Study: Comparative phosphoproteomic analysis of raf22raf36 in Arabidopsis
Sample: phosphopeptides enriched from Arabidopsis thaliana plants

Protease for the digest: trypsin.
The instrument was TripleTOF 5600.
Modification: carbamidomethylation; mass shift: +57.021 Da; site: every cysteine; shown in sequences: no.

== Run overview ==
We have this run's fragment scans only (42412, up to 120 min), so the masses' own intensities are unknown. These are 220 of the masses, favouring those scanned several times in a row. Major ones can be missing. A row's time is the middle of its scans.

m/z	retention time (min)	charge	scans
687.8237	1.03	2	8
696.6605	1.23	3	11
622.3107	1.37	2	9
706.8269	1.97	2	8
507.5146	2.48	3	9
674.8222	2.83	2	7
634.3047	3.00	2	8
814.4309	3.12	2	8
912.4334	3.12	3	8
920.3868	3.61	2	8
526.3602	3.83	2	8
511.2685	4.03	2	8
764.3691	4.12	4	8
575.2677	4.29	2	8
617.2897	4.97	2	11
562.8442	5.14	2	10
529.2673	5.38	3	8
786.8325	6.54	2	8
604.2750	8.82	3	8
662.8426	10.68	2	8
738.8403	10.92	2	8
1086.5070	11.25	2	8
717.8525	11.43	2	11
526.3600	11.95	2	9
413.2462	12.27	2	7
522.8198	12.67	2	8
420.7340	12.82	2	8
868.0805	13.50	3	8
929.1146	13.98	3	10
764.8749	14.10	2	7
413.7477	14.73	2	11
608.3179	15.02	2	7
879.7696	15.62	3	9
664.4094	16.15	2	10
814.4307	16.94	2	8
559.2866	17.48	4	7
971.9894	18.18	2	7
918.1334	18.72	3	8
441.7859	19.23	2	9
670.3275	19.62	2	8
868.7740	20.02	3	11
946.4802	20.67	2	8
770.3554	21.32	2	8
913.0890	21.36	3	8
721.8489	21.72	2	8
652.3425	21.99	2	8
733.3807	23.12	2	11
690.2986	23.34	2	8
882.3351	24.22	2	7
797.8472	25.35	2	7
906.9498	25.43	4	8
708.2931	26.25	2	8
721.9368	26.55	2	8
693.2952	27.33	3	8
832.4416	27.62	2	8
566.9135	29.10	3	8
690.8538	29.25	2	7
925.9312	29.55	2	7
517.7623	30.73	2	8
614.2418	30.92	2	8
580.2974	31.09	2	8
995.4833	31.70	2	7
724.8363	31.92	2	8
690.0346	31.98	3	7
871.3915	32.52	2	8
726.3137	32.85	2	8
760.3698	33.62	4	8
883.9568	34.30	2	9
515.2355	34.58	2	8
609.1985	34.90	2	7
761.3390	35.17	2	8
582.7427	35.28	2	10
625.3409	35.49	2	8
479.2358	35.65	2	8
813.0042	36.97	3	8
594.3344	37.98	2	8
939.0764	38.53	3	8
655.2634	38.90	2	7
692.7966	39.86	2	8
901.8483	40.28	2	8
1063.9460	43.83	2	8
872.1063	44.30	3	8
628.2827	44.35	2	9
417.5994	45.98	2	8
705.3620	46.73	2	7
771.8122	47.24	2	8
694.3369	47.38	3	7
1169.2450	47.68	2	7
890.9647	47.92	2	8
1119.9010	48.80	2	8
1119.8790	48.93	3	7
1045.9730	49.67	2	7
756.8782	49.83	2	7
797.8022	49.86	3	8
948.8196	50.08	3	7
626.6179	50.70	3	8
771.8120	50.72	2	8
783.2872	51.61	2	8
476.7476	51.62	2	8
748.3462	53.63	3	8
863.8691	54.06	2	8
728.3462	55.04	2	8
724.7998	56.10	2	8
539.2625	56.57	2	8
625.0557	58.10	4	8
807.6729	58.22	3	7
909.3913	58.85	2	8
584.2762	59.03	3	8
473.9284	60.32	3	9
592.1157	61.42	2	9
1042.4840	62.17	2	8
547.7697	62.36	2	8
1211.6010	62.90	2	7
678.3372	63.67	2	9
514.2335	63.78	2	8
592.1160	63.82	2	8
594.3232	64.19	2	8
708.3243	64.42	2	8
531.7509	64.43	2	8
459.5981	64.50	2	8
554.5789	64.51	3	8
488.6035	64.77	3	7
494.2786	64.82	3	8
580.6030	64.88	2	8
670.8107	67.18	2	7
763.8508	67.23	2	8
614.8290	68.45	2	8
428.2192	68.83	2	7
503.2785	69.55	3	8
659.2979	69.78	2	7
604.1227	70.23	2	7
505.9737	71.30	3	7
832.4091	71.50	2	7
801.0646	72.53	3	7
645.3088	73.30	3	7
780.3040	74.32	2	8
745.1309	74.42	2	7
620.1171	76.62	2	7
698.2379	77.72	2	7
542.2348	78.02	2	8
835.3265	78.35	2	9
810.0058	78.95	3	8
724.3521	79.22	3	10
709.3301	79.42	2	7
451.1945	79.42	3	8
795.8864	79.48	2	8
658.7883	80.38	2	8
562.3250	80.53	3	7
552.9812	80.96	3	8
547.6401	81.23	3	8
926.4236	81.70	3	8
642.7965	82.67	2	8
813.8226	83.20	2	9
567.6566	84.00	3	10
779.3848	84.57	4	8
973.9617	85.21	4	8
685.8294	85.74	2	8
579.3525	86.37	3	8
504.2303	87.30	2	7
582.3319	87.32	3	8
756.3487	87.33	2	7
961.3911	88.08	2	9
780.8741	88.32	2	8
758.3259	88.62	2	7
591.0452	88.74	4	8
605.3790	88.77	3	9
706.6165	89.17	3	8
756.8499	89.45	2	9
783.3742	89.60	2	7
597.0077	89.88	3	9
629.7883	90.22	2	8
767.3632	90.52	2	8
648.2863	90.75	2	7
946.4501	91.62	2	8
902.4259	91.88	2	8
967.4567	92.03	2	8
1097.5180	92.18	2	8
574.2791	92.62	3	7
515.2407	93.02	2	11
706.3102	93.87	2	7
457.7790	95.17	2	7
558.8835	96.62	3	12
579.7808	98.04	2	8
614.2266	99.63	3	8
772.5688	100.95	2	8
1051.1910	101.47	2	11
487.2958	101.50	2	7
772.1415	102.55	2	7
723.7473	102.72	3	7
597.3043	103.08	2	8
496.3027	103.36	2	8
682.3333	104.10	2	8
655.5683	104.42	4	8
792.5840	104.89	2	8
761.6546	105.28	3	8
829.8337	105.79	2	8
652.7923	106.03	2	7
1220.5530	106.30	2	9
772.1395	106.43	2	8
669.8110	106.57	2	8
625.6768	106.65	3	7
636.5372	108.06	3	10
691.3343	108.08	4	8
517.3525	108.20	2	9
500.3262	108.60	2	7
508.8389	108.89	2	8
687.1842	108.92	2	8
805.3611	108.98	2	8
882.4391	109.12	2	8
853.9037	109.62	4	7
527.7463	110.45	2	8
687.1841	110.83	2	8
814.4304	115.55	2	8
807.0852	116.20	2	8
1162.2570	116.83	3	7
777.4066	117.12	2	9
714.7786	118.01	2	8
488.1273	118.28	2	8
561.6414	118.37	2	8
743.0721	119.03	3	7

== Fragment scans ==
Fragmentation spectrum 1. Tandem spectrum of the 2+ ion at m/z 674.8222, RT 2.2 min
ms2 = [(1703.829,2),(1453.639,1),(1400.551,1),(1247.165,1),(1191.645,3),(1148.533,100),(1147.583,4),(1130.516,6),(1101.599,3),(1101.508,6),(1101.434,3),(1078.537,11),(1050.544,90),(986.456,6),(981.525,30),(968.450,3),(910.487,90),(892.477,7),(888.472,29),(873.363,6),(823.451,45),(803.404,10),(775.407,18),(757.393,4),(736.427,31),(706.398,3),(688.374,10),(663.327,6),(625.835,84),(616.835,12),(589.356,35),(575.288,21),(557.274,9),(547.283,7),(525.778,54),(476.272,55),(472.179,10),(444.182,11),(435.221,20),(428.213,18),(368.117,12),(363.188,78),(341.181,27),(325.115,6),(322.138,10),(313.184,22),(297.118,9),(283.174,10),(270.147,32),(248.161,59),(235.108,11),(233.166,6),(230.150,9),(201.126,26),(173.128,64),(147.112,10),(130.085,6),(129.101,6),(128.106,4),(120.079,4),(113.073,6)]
Assignment: SLS(ph)ASSFLIDTK
Conf.: 99%
Ions assigned: 120.079 (immonium F), 129.101 (y1-H2O), 130.085 (y1-NH3), 147.112 (y1), 173.128 (a2), 201.126 (b2), 230.150 (y2-H2O), 235.108 (internal SF), 248.161 (y2), 270.147 (b3-H3PO4), 322.138 (internal SSF), 341.181 (b4-H3PO4), 363.188 (y3), 368.117 (b3), 428.213 (b5-H3PO4), 435.221 (internal SSFL), 476.272 (y4), 525.778 (y10-H3PO4(2+)), 589.356 (y5), 625.835 (prec-H3PO4(2+)), 736.427 (y6), 775.407 (b8-H3PO4), 823.451 (y7), 873.363 (b8), 888.472 (b9-H3PO4), 892.477 (y8-H2O), 910.487 (y8), 968.450 (b9-H2O), 981.525 (y9), 986.456 (b9), 1050.544 (y10-H3PO4), 1101.508 (b10), 1130.516 (y10-H2O), 1148.533 (y10)

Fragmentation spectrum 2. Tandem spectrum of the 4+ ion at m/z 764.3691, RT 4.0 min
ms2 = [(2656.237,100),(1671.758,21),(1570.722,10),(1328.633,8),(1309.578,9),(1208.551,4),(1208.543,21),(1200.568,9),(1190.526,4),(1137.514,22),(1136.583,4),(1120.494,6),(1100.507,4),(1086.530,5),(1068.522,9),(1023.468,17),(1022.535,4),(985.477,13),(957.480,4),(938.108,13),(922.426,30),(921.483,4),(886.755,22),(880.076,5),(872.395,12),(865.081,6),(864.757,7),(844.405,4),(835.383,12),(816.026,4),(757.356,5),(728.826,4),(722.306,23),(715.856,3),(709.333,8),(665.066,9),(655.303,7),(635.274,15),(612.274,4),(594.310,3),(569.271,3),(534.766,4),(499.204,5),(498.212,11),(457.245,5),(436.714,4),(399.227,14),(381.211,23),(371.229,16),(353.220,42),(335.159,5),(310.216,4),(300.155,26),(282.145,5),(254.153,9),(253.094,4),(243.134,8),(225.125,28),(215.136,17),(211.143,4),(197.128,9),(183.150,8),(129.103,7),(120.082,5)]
Assignment: ELGVPIVM(ox)HDYLTGGFTANTSLSHYCR
Conf.: 99%
Ions assigned: 120.082 (immonium F), 183.150 (internal PI-CO), 197.128 (internal VP), 211.143 (internal PI), 215.136 (a2), 225.125 (b2-H2O), 243.134 (b2), 253.094 (internal HD), 254.153 (internal GVP), 282.145 (b3-H2O), 300.155 (b3), 310.216 (internal VPI), 335.159 (y2), 371.229 (a4), 381.211 (b4-H2O), 399.227 (b4), 457.245 (internal PIVM(ox)), 498.212 (y3), 499.204 (internal VM(ox)HD), 569.271 (y9(2+)), 594.310 (internal PIVM(ox)H), 635.274 (y4), 655.303 (y11(2+)), 709.333 (internal PIVM(ox)HD), 722.306 (y5), 728.826 (y12(2+)), 757.356 (y13(2+)), 816.026 (y21(3+)), 835.383 (y6), 922.426 (y7), 938.108 (y25(3+)), 1023.468 (y8), 1100.507 (y19(2+)), 1120.494 (y9-NH3), 1137.514 (y9), 1190.526 (y10-H2O), 1208.551 (y10), 1309.578 (y11), 1328.633 (y23(2+)), 1570.722 (y14), 1671.758 (y15), 2656.237 (y23)

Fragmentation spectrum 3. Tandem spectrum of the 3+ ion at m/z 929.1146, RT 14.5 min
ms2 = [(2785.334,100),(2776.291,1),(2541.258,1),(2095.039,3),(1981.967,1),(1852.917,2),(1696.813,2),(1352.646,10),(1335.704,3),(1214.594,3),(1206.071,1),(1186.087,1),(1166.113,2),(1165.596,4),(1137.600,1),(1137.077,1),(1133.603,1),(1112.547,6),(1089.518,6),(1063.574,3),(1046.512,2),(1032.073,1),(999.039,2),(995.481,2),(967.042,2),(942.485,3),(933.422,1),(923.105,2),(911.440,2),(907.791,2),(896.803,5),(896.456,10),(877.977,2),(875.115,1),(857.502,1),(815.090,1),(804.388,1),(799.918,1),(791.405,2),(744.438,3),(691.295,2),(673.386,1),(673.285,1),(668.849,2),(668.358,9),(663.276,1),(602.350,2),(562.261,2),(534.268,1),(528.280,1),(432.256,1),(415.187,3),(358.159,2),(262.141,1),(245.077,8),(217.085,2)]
Assignment: DELGFEIERPPS(ph)PPM(ox)HLAAGLGIDK
Conf.: 99%
Ions assigned: 217.085 (a2), 245.077 (b2), 262.141 (y2), 358.159 (b3), 415.187 (b4), 432.256 (y4), 528.280 (internal EIER), 562.261 (b5), 602.350 (y6), 668.358 (y13(2+)), 668.849 (y13(2+) M+1), 673.285 (b6-H2O), 673.386 (y7), 691.295 (b6), 744.438 (y8), 799.918 (y16-H3PO4(2+)), 804.388 (b7), 857.502 (y9), 877.977 (y17-H3PO4(2+)), 896.456 (prec-H3PO4(3+)), 896.803 (prec-H3PO4(3+) M+1), 907.791 (prec-CH4SO(3+)), 923.105 (prec-H2O(3+)), 933.422 (b8), 942.485 (y18-H3PO4(2+)), 999.039 (y19-H3PO4(2+)), 1063.574 (y20-H3PO4(2+)), 1089.518 (b9), 1112.547 (y20(2+)), 1137.077 (y21-H3PO4(2+)), 1165.596 (y22-H3PO4(2+)), 1166.113 (y22-H3PO4(2+) M+1), 1186.087 (y21(2+)), 1206.071 (b22(2+)), 1214.594 (y22(2+)), 1335.704 (y13), 1352.646 (b12-H3PO4), 1696.813 (y16), 1852.917 (y17), 1981.967 (y18), 2095.039 (y19), 2541.258 (y23), 2785.334 (prec)

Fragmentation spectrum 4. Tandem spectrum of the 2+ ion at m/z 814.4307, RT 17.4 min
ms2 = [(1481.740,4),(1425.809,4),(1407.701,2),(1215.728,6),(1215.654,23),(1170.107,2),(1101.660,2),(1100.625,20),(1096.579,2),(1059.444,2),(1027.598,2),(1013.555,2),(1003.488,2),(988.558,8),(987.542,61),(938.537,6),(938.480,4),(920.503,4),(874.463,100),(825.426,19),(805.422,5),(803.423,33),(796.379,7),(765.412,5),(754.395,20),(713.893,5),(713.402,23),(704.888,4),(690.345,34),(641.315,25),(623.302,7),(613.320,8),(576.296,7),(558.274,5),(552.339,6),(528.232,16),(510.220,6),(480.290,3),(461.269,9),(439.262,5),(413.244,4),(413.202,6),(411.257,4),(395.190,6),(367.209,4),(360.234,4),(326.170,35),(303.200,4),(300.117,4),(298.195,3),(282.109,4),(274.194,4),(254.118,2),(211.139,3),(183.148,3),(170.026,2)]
Assignment: DSPLDIIAINDTGGVK
Conf.: 99%
Ions assigned: 183.148 (internal PL-CO), 211.139 (internal PL), 282.109 (b3-H2O), 300.117 (b3), 303.200 (y3), 326.170 (internal PLD), 395.190 (b4-H2O), 413.202 (b4), 413.244 (internal DIIA), 461.269 (y5), 510.220 (b5-H2O), 528.232 (b5), 552.339 (internal PLDII), 576.296 (y6), 613.320 (a6), 623.302 (b6-H2O), 641.315 (b6), 690.345 (y7), 704.888 (y14-NH3(2+)), 713.402 (y14(2+)), 713.893 (y14(2+) M+1), 754.395 (b7), 803.423 (y8), 805.422 (prec-H2O(2+)), 825.426 (b8), 874.463 (y9), 920.503 (b9-H2O), 987.542 (y10), 988.558 (y10 M+1), 1100.625 (y11), 1215.654 (y12), 1425.809 (y14), 1481.740 (b15)

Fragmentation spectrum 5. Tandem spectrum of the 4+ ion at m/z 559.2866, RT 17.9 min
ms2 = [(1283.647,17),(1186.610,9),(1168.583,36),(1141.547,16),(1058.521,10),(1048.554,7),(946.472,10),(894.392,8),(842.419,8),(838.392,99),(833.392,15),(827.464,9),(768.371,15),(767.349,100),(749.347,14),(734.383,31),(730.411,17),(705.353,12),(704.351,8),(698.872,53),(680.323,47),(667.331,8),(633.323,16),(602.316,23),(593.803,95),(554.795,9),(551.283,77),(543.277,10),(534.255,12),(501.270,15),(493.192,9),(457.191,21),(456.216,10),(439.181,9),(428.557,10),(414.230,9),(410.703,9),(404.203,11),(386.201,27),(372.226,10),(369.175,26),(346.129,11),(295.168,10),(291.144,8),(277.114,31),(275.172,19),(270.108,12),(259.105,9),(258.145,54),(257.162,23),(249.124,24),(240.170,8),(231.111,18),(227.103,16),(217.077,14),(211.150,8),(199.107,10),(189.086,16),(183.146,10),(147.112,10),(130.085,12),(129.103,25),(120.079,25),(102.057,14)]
Assignment: KKDETKPEETPIASEFEQK
Conf.: 99%
Ions assigned: 102.057 (immonium E), 120.079 (immonium F), 129.103 (b2(2+)), 130.085 (y1-NH3), 147.112 (y1), 199.107 (internal TP), 227.103 (internal PE), 240.170 (b2-NH3), 249.124 (internal EF-CO), 257.162 (y2-H2O), 258.145 (y2-NH3), 259.105 (internal EF-H2O), 275.172 (y2), 277.114 (internal EF), 346.129 (internal DET), 372.226 (b3), 386.201 (y3-H2O), 410.703 (y7-H2O(2+)), 414.230 (b7(2+)), 428.557 (b11(3+)), 457.191 (internal PEET), 493.192 (internal SEFE), 501.270 (b4), 534.255 (y4-NH3), 543.277 (b9(2+)), 551.283 (y4), 554.795 (prec-H2O(4+)), 593.803 (b10(2+)), 602.316 (b5), 633.323 (b11-H2O(2+)), 667.331 (internal PEETPI), 680.323 (y5), 698.872 (b12(2+)), 704.351 (y12(2+)), 730.411 (b6), 734.383 (b13(2+)), 749.347 (y6-H2O), 767.349 (y6), 827.464 (b7), 838.392 (y7), 842.419 (b15(2+)), 1048.554 (y9), 1168.583 (b10-H2O), 1186.610 (b10), 1283.647 (b11)

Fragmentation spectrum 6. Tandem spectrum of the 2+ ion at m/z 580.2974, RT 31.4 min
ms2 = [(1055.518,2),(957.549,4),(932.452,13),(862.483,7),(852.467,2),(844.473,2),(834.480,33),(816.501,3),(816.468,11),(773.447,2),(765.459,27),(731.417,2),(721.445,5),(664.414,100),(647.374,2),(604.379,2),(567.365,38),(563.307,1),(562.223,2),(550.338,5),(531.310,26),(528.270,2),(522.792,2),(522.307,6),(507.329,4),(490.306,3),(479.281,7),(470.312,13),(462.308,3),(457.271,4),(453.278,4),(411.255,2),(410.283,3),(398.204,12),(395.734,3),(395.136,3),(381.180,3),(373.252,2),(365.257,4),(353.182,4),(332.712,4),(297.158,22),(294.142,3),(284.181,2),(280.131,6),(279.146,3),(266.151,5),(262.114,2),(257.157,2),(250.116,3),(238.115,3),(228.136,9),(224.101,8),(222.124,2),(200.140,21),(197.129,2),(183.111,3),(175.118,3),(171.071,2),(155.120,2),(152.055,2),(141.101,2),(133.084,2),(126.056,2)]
Assignment: NLS(ph)TPPPVVR
Conf.: 99%
Ions assigned: 175.118 (y1), 197.129 (internal PV), 200.140 (a2), 228.136 (b2), 257.157 (y2-NH3), 284.181 (y5(2+)), 297.158 (b3-H3PO4), 332.712 (y6(2+)), 373.252 (y3), 395.136 (b3), 398.204 (b4-H3PO4), 453.278 (y4-NH3), 470.312 (y4), 490.306 (internal PPPVV), 531.310 (prec-H3PO4(2+)), 550.338 (y5-NH3), 567.365 (y5), 647.374 (y6-NH3), 664.414 (y6), 765.459 (y7), 834.480 (y8-H3PO4), 932.452 (y8)

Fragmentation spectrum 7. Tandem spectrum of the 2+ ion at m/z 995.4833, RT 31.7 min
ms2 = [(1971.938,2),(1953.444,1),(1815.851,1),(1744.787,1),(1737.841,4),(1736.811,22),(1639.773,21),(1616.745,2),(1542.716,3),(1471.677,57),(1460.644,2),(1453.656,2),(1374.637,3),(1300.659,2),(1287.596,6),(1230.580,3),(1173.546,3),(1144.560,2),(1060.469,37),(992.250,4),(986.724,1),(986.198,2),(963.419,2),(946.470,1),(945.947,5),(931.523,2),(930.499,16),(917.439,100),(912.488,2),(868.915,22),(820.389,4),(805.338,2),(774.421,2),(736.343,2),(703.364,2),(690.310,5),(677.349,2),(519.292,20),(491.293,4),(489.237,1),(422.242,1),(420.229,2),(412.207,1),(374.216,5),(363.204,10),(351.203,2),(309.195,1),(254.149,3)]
Assignment: VGPPPAPSGGLPGTDNSDQAR
Conf.: 99%
Ions assigned: 254.149 (b3), 351.203 (b4), 363.204 (internal PPPA), 374.216 (y3), 489.237 (y4), 491.293 (a6), 519.292 (b6), 690.310 (y6), 703.364 (b8), 736.343 (y15(2+)), 805.338 (y7), 820.389 (y17(2+)), 868.915 (y18(2+)), 912.488 (b11-H2O), 917.439 (y19(2+)), 930.499 (b11), 945.947 (y20(2+)), 963.419 (y9), 1060.469 (y10), 1173.546 (y11), 1230.580 (y12), 1287.596 (y13), 1300.659 (b15), 1374.637 (y14), 1453.656 (y15-H2O), 1471.677 (y15), 1542.716 (y16), 1616.745 (b18), 1639.773 (y17), 1736.811 (y18), 1737.841 (y18 M+1), 1744.787 (b19), 1815.851 (b20)

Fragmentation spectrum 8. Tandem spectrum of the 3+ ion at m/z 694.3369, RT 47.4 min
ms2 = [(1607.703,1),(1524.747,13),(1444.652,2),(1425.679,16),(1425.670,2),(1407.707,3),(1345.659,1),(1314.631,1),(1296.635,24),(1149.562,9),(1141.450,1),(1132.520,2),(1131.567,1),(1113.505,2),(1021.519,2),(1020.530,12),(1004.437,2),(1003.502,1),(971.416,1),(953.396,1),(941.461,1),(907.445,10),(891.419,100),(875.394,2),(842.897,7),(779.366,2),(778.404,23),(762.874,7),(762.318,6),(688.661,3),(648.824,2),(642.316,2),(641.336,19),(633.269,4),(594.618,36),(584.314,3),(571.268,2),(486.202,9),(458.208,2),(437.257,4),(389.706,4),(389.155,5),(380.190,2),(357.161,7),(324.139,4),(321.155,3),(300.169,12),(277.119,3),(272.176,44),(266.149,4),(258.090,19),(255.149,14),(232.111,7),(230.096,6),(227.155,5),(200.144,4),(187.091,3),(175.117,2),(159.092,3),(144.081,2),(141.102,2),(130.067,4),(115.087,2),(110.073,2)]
Assignment: WIPCVEFELEHGFVYR
Conf.: 99%
Ions assigned: 110.073 (immonium H), 159.092 (immonium W), 175.117 (y1), 230.096 (internal PC-CO), 258.090 (internal PC), 272.176 (a2), 277.119 (internal EF), 300.169 (b2), 321.155 (y2-NH3), 357.161 (internal PCV), 380.190 (internal LEH), 389.706 (y6(2+)), 437.257 (y3), 486.202 (internal PCVE), 584.314 (y4), 594.618 (y14(3+)), 633.269 (internal PCVEF), 641.336 (y5), 648.824 (y10(2+)), 688.661 (prec-NH3(3+)), 762.318 (internal PCVEFE), 762.874 (y12(2+)), 778.404 (y6), 842.897 (y13(2+)), 891.419 (y14(2+)), 907.445 (y7), 1003.502 (y8-NH3), 1020.530 (y8), 1021.519 (y8 M+1), 1131.567 (y9-H2O), 1132.520 (y9-NH3), 1149.562 (y9), 1296.635 (y10), 1407.707 (y11-H2O), 1425.679 (y11), 1524.747 (y12)

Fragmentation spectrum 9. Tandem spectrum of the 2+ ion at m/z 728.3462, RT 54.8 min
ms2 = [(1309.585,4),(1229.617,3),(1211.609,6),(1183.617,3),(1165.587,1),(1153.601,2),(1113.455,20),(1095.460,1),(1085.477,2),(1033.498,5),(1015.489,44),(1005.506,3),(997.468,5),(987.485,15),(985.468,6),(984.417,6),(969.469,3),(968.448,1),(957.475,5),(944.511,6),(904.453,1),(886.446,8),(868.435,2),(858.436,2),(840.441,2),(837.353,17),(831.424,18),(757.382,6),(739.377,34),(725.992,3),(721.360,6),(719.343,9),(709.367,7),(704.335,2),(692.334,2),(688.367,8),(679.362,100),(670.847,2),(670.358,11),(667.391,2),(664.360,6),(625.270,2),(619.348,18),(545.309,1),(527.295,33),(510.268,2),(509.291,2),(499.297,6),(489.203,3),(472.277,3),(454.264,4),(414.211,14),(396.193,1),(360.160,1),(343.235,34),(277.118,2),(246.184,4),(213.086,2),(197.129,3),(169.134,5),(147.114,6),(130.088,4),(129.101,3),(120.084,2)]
Assignment: RTSS(ph)IPDFEPVK
Conf.: 60%
Alternative assignments: RTS(ph)SIPDFEPVK 25%; RT(ph)SSIPDFEPVK 10%
Localization is not certain.
Ions assigned for the leading candidate: 129.101 (y1-H2O), 130.088 (y1-NH3), 147.114 (y1), 169.134 (internal PV-CO), 197.129 (internal PV), 213.086 (internal PD), 246.184 (y2), 277.118 (internal FE), 343.235 (y3), 360.160 (internal PDF), 414.211 (b4-H3PO4), 454.264 (y4-H2O), 472.277 (y4), 489.203 (internal PDFE), 527.295 (b5-H3PO4), 619.348 (y5), 625.270 (b5), 679.362 (prec-H3PO4(2+)), 719.343 (prec-H2O(2+)), 739.377 (b7-H3PO4), 831.424 (y7), 837.353 (b7), 886.446 (b8-H3PO4), 944.511 (y8), 984.417 (b8), 1015.489 (b9-H3PO4), 1085.477 (a9), 1095.460 (b9-H2O), 1113.455 (b9), 1211.609 (b11-H3PO4), 1309.585 (b11)

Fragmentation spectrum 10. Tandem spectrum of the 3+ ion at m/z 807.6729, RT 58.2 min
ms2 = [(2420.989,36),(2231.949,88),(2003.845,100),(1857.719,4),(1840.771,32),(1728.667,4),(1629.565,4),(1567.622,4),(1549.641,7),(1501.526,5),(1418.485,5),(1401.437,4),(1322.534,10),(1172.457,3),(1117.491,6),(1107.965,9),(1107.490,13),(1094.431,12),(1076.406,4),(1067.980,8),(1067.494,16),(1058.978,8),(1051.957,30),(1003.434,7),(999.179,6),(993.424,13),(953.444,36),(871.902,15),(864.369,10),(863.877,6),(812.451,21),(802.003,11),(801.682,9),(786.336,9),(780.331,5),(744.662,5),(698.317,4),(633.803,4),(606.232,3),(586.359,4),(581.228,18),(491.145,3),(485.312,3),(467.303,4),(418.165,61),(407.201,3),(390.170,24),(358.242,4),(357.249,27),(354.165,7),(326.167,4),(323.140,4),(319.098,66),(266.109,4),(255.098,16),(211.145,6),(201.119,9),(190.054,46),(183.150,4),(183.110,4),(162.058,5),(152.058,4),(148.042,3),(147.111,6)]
Assignment: (ac)-M(ox)EVYNDDTEMRS(ph)PETQPIK
Conf.: 99%
Ions assigned: 147.111 (y1), 162.058 (a1), 183.150 (internal PI-CO), 190.054 (b1), 211.145 (internal PI), 255.098 (b2-CH4SO), 319.098 (b2), 354.165 (b3-CH4SO), 357.249 (y3), 390.170 (a3), 418.165 (b3), 467.303 (y4-H2O), 485.312 (y4), 581.228 (b4), 586.359 (y5), 633.803 (y10(2+)), 698.317 (y11(2+)), 744.662 (y18(3+)), 786.336 (prec-CH4SO(3+)), 801.682 (prec-H2O(3+)), 802.003 (prec-NH3(3+)), 812.451 (y7), 863.877 (y14(2+)), 864.369 (y14(2+) M+1), 871.902 (y15-H3PO4(2+)), 953.444 (y16-H3PO4(2+)), 993.424 (y16-H2O(2+)), 1051.957 (y17(2+)), 1067.494 (y18-H3PO4(2+)), 1067.980 (y18-H3PO4(2+) M+1), 1107.490 (y18-H2O(2+)), 1107.965 (y18-NH3(2+)), 1840.771 (y15), 2003.845 (y16), 2231.949 (y18), 2420.989 (prec)

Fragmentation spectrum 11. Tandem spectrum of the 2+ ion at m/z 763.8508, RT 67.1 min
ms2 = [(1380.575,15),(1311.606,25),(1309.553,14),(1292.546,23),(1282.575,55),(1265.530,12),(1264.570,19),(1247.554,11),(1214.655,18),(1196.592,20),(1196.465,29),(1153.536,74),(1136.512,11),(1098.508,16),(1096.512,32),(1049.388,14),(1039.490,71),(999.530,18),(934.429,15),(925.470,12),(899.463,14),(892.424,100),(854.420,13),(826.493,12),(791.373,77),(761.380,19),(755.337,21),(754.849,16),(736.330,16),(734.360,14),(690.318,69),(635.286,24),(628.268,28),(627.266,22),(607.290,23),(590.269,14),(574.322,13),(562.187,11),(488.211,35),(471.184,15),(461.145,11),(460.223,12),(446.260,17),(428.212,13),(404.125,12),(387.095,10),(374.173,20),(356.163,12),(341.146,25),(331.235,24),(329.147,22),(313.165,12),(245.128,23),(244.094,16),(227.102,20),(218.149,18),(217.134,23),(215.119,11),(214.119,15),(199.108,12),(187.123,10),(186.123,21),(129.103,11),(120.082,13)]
Assignment: FPENFTGCQDLAK
Conf.: 99%
Ions assigned: 120.082 (immonium F), 129.103 (y1-H2O), 199.108 (internal PE-CO), 217.134 (a2), 218.149 (y2), 227.102 (internal PE), 244.094 (internal EN), 245.128 (b2), 331.235 (y3), 341.146 (internal PEN), 356.163 (b3-H2O), 374.173 (b3), 404.125 (internal CQD), 428.212 (internal QDLA), 446.260 (y4), 460.223 (a4), 461.145 (internal GCQD), 471.184 (b4-NH3), 488.211 (b4), 574.322 (y5), 607.290 (a5), 635.286 (b5), 690.318 (y12(2+)), 734.360 (y6), 736.330 (b6), 754.849 (prec-H2O(2+)), 755.337 (prec-NH3(2+)), 791.373 (y7), 892.424 (y8), 1039.490 (y9), 1136.512 (y10-NH3), 1153.536 (y10), 1196.465 (b10), 1264.570 (y11-H2O), 1265.530 (y11-NH3), 1282.575 (y11), 1292.546 (b11-NH3), 1309.553 (b11), 1380.575 (b12)

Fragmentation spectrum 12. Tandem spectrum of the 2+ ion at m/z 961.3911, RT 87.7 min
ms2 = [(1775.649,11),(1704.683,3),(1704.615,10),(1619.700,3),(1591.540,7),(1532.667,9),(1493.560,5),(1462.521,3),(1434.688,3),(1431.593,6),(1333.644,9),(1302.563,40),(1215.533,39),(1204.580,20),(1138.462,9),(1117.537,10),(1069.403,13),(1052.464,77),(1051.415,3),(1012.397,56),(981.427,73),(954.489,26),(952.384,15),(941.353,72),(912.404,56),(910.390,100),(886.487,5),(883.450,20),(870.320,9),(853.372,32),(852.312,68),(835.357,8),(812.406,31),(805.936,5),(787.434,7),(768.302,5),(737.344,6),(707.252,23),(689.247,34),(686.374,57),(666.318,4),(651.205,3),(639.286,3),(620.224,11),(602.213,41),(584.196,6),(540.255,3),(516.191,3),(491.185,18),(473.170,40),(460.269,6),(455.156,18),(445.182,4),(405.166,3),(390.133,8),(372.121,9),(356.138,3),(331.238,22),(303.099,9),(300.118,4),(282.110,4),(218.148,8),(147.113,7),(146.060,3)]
Assignment: (ac)-MESTESYAAGS(ph)PEELAK
Conf.: 99%
Ions assigned: 146.060 (a1), 147.113 (y1), 218.148 (y2), 303.099 (b2), 331.238 (y3), 372.121 (b3-H2O), 390.133 (b3), 405.166 (internal STES), 460.269 (y4), 473.170 (b4-H2O), 491.185 (b4), 602.213 (b5-H2O), 620.224 (b5), 686.374 (y6), 689.247 (b6-H2O), 707.252 (b6), 812.406 (y8-H3PO4), 835.357 (y7-H2O), 852.312 (b7-H2O), 853.372 (y7), 870.320 (b7), 883.450 (y9-H3PO4), 910.390 (y8), 912.404 (prec-H3PO4(2+)), 941.353 (b8), 952.384 (prec-H2O(2+)), 954.489 (y10-H3PO4), 981.427 (y9), 1012.397 (b9), 1051.415 (b10-H2O), 1052.464 (y10), 1069.403 (b10), 1117.537 (y11-H3PO4), 1138.462 (b11-H3PO4), 1204.580 (y12-H3PO4), 1215.533 (y11), 1302.563 (y12), 1333.644 (y13-H3PO4), 1431.593 (y13), 1434.688 (y14-H3PO4), 1462.521 (b13), 1493.560 (b14-H3PO4), 1532.667 (y14), 1591.540 (b14), 1619.700 (y15), 1704.615 (b15), 1775.649 (b16)

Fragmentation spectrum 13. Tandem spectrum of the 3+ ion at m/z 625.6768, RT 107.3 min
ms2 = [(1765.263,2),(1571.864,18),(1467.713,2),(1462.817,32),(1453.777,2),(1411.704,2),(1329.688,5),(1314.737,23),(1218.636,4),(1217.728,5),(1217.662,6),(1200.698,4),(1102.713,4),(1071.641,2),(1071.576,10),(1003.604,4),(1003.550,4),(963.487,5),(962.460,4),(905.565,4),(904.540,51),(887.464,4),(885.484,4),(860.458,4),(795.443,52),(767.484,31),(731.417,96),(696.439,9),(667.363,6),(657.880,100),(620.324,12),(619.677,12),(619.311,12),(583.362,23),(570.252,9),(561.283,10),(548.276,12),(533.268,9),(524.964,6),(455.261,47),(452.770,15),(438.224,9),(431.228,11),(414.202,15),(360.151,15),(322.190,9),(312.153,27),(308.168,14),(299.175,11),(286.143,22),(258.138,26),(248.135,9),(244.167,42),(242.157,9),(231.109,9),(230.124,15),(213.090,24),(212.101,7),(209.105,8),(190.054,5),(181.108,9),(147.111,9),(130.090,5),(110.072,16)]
Assignment: DGIQFPDVVHALKPNPK
Conf.: 99%
Ions assigned: 110.072 (immonium H), 130.090 (y1-NH3), 147.111 (y1), 181.108 (internal HA-CO), 209.105 (internal HA), 212.101 (internal PN), 213.090 (internal PD), 244.167 (y2), 258.138 (a3), 286.143 (b3), 299.175 (internal GIQ), 308.168 (internal VHA), 312.153 (internal PDV), 322.190 (internal HAL), 360.151 (internal FPD), 414.202 (b4), 438.224 (y4-NH3), 452.770 (y8(2+)), 455.261 (y4), 533.268 (a5), 548.276 (internal PDVVH), 561.283 (b5), 583.362 (y5), 619.677 (prec-H2O(3+)), 657.880 (y12(2+)), 696.439 (y6), 731.417 (y13(2+)), 767.484 (y7), 795.443 (y14(2+)), 904.540 (y8), 1003.604 (y9), 1102.713 (y10), 1200.698 (y11-NH3), 1217.728 (y11), 1314.737 (y12), 1571.864 (y14-H2O)

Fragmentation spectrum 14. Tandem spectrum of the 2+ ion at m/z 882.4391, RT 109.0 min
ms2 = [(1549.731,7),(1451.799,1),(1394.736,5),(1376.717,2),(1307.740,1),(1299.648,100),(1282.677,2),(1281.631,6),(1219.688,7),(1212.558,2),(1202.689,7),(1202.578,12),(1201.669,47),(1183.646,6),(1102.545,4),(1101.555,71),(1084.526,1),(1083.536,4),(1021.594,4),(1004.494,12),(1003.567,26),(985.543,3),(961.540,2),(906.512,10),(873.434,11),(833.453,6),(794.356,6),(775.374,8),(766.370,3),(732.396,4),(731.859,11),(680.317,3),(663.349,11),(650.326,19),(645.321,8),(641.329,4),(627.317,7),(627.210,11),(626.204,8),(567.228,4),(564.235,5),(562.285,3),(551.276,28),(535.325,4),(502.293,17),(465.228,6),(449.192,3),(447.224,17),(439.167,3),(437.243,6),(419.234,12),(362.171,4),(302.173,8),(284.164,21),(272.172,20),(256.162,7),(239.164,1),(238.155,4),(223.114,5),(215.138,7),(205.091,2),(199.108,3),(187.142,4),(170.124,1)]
Assignment: TLSYPTPPLNLQS(ph)PR
Conf.: 99%
Ions assigned: 187.142 (a2), 199.108 (internal PT), 215.138 (b2), 272.172 (y2), 284.164 (b3-H2O), 302.173 (b3), 362.171 (internal YPT), 437.243 (a4), 439.167 (y3), 447.224 (b4-H2O), 465.228 (b4), 502.293 (y9-H3PO4(2+)), 535.325 (internal PPLNL), 551.276 (y9(2+)), 562.285 (b5), 567.228 (y4), 641.329 (y11-H2O(2+)), 645.321 (b6-H2O), 650.326 (y11(2+)), 663.349 (b6), 680.317 (y5), 731.859 (y12(2+)), 766.370 (y13-H2O(2+)), 775.374 (y13(2+)), 794.356 (y6), 833.453 (prec-H3PO4(2+)), 873.434 (prec-H2O(2+)), 906.512 (y8-H3PO4), 1003.567 (y9-H3PO4), 1004.494 (y8), 1083.536 (y9-H2O), 1084.526 (y9-H2O M+1), 1101.555 (y9), 1102.545 (y9 M+1), 1201.669 (y11-H3PO4), 1202.578 (y10), 1202.689 (y11-H3PO4 M+1), 1281.631 (y11-H2O), 1299.648 (y11), 1394.736 (b13-H3PO4), 1451.799 (y13-H3PO4), 1549.731 (y13)

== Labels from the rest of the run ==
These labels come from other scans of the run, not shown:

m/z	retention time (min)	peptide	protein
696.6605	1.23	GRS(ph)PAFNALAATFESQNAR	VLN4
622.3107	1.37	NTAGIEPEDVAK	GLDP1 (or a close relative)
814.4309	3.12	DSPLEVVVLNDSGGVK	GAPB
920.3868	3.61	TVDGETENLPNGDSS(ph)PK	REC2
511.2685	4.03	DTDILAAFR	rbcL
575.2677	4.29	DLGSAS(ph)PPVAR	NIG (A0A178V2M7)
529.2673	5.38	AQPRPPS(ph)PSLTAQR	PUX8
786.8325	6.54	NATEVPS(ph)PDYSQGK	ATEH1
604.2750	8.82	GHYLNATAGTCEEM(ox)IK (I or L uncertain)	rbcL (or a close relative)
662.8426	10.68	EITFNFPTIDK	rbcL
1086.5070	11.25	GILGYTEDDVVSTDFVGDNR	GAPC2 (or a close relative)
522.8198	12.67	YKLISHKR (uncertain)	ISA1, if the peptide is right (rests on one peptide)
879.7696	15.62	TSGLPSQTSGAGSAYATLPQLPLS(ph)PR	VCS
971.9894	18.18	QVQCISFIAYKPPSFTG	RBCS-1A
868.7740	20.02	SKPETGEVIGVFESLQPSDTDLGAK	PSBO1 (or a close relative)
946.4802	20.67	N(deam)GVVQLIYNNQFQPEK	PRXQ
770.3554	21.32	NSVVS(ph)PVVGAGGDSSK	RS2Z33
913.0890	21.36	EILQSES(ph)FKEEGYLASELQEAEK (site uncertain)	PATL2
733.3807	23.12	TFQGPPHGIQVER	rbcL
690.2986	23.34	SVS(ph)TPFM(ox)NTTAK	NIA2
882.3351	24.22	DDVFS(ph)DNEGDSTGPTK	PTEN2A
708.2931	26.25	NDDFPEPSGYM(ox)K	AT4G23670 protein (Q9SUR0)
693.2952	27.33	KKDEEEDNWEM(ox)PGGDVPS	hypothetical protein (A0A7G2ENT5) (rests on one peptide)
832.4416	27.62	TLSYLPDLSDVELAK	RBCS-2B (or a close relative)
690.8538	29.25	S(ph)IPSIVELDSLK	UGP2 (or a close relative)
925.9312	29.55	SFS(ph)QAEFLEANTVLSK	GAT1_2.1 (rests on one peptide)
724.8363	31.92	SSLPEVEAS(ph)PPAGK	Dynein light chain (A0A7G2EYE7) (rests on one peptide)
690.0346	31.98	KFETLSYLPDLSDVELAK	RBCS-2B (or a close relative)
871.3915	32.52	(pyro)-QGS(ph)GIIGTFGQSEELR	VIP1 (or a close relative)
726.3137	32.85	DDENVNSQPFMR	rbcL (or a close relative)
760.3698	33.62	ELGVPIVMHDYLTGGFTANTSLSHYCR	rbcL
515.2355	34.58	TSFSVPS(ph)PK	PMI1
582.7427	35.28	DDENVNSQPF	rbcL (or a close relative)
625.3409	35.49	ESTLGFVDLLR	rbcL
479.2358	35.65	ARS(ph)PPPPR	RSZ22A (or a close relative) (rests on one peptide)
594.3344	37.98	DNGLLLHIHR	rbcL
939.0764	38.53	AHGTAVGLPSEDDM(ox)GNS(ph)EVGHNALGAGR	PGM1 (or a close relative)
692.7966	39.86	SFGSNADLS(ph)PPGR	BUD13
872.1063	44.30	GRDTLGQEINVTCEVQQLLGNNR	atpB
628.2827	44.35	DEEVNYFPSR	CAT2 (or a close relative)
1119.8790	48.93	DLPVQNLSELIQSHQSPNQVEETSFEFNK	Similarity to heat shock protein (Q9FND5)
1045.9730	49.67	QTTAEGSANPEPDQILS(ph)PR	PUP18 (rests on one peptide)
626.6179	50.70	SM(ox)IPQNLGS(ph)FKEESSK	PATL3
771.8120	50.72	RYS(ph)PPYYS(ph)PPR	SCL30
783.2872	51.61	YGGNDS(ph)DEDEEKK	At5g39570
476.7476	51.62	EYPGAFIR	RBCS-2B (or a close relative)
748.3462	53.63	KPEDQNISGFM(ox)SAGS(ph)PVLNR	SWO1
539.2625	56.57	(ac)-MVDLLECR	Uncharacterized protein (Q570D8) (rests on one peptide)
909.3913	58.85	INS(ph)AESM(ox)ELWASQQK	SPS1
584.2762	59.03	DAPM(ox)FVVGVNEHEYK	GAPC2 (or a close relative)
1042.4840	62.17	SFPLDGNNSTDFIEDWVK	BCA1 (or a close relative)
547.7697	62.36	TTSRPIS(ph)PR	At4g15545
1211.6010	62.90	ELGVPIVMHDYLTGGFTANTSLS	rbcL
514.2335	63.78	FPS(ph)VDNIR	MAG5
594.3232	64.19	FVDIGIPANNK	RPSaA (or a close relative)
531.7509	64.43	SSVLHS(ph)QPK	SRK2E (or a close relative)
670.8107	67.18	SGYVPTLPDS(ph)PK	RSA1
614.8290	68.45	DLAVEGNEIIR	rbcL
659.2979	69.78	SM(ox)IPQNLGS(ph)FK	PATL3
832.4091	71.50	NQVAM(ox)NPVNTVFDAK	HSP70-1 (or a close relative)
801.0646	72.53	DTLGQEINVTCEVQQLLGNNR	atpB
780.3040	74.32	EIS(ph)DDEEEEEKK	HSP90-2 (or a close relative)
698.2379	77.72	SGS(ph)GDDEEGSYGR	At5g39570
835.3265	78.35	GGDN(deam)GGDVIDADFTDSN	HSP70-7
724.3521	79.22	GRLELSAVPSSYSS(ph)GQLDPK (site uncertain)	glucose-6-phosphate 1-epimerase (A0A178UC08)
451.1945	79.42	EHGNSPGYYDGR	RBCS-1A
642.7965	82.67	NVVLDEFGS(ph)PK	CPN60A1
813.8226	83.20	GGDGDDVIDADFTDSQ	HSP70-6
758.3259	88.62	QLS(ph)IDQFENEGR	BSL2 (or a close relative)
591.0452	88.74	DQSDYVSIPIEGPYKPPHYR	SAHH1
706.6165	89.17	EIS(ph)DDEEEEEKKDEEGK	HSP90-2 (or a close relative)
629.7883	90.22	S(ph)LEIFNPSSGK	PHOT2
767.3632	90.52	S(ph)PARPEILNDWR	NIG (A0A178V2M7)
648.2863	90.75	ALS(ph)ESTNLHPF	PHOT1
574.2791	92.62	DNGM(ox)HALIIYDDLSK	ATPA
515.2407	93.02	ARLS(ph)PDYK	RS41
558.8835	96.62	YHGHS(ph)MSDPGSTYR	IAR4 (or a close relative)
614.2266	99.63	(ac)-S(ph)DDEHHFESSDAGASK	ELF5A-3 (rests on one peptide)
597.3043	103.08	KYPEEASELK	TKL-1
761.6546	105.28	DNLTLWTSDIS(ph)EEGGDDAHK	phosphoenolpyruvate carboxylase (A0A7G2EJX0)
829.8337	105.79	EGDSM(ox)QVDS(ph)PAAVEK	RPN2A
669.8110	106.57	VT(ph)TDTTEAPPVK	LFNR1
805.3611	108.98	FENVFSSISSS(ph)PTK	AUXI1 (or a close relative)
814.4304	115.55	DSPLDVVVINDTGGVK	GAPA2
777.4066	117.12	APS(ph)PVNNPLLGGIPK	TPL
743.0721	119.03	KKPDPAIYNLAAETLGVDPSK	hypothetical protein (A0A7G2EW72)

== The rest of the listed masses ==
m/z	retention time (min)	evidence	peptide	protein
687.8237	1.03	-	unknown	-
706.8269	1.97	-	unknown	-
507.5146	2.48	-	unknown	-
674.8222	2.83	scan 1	SLS(ph)ASSFLIDTK	FKFBP
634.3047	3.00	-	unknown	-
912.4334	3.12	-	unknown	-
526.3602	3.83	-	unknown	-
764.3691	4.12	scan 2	ELGVPIVM(ox)HDYLTGGFTANTSLSHYCR	rbcL
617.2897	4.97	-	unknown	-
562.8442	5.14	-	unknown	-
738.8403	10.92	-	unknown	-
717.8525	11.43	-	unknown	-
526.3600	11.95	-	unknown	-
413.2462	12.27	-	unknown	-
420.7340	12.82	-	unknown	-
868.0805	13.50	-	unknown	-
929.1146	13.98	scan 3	DELGFEIERPPS(ph)PPM(ox)HLAAGLGIDK	Tetratricopeptide repeat (TPR)-like superfamily protein (A0A654E862)
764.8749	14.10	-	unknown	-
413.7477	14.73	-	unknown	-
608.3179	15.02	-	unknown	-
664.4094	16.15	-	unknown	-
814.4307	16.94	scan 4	DSPLDIIAINDTGGVK	GAPA1
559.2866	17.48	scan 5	KKDETKPEETPIASEFEQK	ERD14
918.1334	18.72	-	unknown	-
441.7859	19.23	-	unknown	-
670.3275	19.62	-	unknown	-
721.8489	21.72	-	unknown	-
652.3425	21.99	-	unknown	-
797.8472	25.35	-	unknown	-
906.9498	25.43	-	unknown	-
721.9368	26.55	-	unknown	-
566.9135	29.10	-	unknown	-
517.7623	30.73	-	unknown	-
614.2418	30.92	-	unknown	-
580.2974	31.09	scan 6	NLS(ph)TPPPVVR	VLN4
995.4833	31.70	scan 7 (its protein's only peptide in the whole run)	VGPPPAPSGGLPGTDNSDQAR	16 kDa subunit of oxygen evolving system of photosystem II (A0A178UY46) (rests on one peptide)
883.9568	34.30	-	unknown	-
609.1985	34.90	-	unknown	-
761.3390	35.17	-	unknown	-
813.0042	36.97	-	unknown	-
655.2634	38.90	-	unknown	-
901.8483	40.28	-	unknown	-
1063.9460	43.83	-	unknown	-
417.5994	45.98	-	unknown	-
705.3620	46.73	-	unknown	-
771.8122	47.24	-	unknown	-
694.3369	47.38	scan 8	WIPCVEFELEHGFVYR	RBCS-2B (or a close relative)
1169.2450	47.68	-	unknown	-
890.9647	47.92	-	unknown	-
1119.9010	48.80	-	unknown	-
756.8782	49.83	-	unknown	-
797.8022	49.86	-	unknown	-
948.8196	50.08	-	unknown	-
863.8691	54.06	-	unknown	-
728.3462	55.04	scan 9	RTSS(ph)IPDFEPVK (site uncertain)	ATFDB2
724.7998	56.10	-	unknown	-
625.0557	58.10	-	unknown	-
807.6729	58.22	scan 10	(ac)-M(ox)EVYNDDTEMRS(ph)PETQPIK	HAT
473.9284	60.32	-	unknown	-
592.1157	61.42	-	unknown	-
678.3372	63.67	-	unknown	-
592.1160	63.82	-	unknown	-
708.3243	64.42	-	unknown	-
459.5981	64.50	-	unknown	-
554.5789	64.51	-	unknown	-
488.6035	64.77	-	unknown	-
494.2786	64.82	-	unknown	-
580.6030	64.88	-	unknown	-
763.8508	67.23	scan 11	FPENFTGCQDLAK	PSAN
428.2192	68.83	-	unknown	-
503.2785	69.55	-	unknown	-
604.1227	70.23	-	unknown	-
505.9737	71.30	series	likely a PEG-type polymer or detergent, in a series 44.026 Da apart in neutral mass	-
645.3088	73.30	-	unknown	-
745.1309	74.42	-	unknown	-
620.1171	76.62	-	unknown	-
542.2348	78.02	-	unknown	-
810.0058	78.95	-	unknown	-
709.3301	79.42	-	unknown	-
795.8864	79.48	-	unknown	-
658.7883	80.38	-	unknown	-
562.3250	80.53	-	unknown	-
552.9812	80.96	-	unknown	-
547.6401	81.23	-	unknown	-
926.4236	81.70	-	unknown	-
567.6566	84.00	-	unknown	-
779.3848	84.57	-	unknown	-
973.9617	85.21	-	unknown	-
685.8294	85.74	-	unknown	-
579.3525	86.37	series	likely a PEG-type polymer or detergent, in a series 44.026 Da apart in neutral mass	-
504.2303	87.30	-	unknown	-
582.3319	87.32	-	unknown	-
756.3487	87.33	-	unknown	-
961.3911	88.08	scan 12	(ac)-MESTESYAAGS(ph)PEELAK	BTR1
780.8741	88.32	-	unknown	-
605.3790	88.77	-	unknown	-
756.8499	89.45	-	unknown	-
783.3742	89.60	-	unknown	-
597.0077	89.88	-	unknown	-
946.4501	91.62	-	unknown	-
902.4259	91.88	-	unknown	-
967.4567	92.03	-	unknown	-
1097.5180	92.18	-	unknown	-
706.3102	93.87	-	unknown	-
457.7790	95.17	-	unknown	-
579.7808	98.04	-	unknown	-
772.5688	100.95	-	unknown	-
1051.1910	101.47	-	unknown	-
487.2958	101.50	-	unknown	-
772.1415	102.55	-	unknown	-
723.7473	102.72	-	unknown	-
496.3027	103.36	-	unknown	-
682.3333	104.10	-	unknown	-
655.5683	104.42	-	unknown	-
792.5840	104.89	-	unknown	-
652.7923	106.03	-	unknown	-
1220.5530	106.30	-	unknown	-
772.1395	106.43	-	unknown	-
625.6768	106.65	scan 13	DGIQFPDVVHALKPNPK	CAT3
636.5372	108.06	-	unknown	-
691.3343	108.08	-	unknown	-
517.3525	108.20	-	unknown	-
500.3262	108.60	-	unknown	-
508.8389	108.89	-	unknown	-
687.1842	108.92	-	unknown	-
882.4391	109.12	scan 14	TLSYPTPPLNLQS(ph)PR	VCS
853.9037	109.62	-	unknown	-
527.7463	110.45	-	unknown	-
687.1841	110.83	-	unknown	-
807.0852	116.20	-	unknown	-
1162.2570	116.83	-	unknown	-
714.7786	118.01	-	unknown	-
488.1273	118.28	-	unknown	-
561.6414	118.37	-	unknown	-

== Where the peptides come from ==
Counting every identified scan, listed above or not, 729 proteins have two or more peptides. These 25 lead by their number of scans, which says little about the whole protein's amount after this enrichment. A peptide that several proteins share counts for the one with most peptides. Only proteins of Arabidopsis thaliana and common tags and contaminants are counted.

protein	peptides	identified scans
Ribulose bisphosphate carboxylase large chain (rbcL, O03042)	74	475
ATP synthase subunit beta, chloroplastic (atpB, P19366)	37	192
Ribulose bisphosphate carboxylase/oxygenase activase, chloroplastic (RCA, P10896)	30	142
Ribulose bisphosphate carboxylase small subunit 2B, chloroplastic (RBCS-2B, P10797) (or a close relative)	22	113
Beta carbonic anhydrase 1, chloroplastic (BCA1, P27140)	20	90
Oxygen-evolving enhancer protein 1-1, chloroplastic (PSBO1, P23321)	21	87
Transketolase-1, chloroplastic (TKL-1, Q8RWV0)	27	85
Glyceraldehyde-3-phosphate dehydrogenase GAPC2, cytosolic (GAPC2, Q9FX54)	19	79
Fructose-bisphosphate aldolase 2, chloroplastic (FBA2, Q944G9)	21	74
Heat shock protein 90-2 (HSP90-2, P55737)	15	74
Ribulose bisphosphate carboxylase small subunit 1A, chloroplastic (RBCS-1A, P10795)	15	69
Phosphoribulokinase, chloroplastic (At1g32060, P25697)	17	67
Heat shock 70 kDa protein 1 (HSP70-1, P22953)	17	66
Phosphoglycerate kinase 1, chloroplastic (PGK1, Q9LD57)	22	65
Protein BTR1 (BTR1, Q9LZ82)	6	64
AT4G23670 protein (At4g23670, Q9SUR0)	8	59
Glutamine synthetase, chloroplastic/mitochondrial (GLN2, Q43127)	20	56
ATP synthase subunit alpha, chloroplastic (atpA, P56757)	17	56
Glycolate oxidase 1 (GLO1, Q9LRR9)	19	53
Chaperonin 60 subunit beta 1, chloroplastic (CPN60B1, P21240)	18	53
Eukaryotic translation initiation factor 3 subunit B (TIF3B1, Q9C5Z1)	2	48
Glyceraldehyde-3-phosphate dehydrogenase GAPB, chloroplastic (GAPB, P25857)	16	47
Catalase-3 (CAT3, Q42547)	16	46
Similarity to heat shock protein (Q9FND5)	13	46
DUF3700 domain-containing protein (At5g43830, A0A178U6D3)	4	46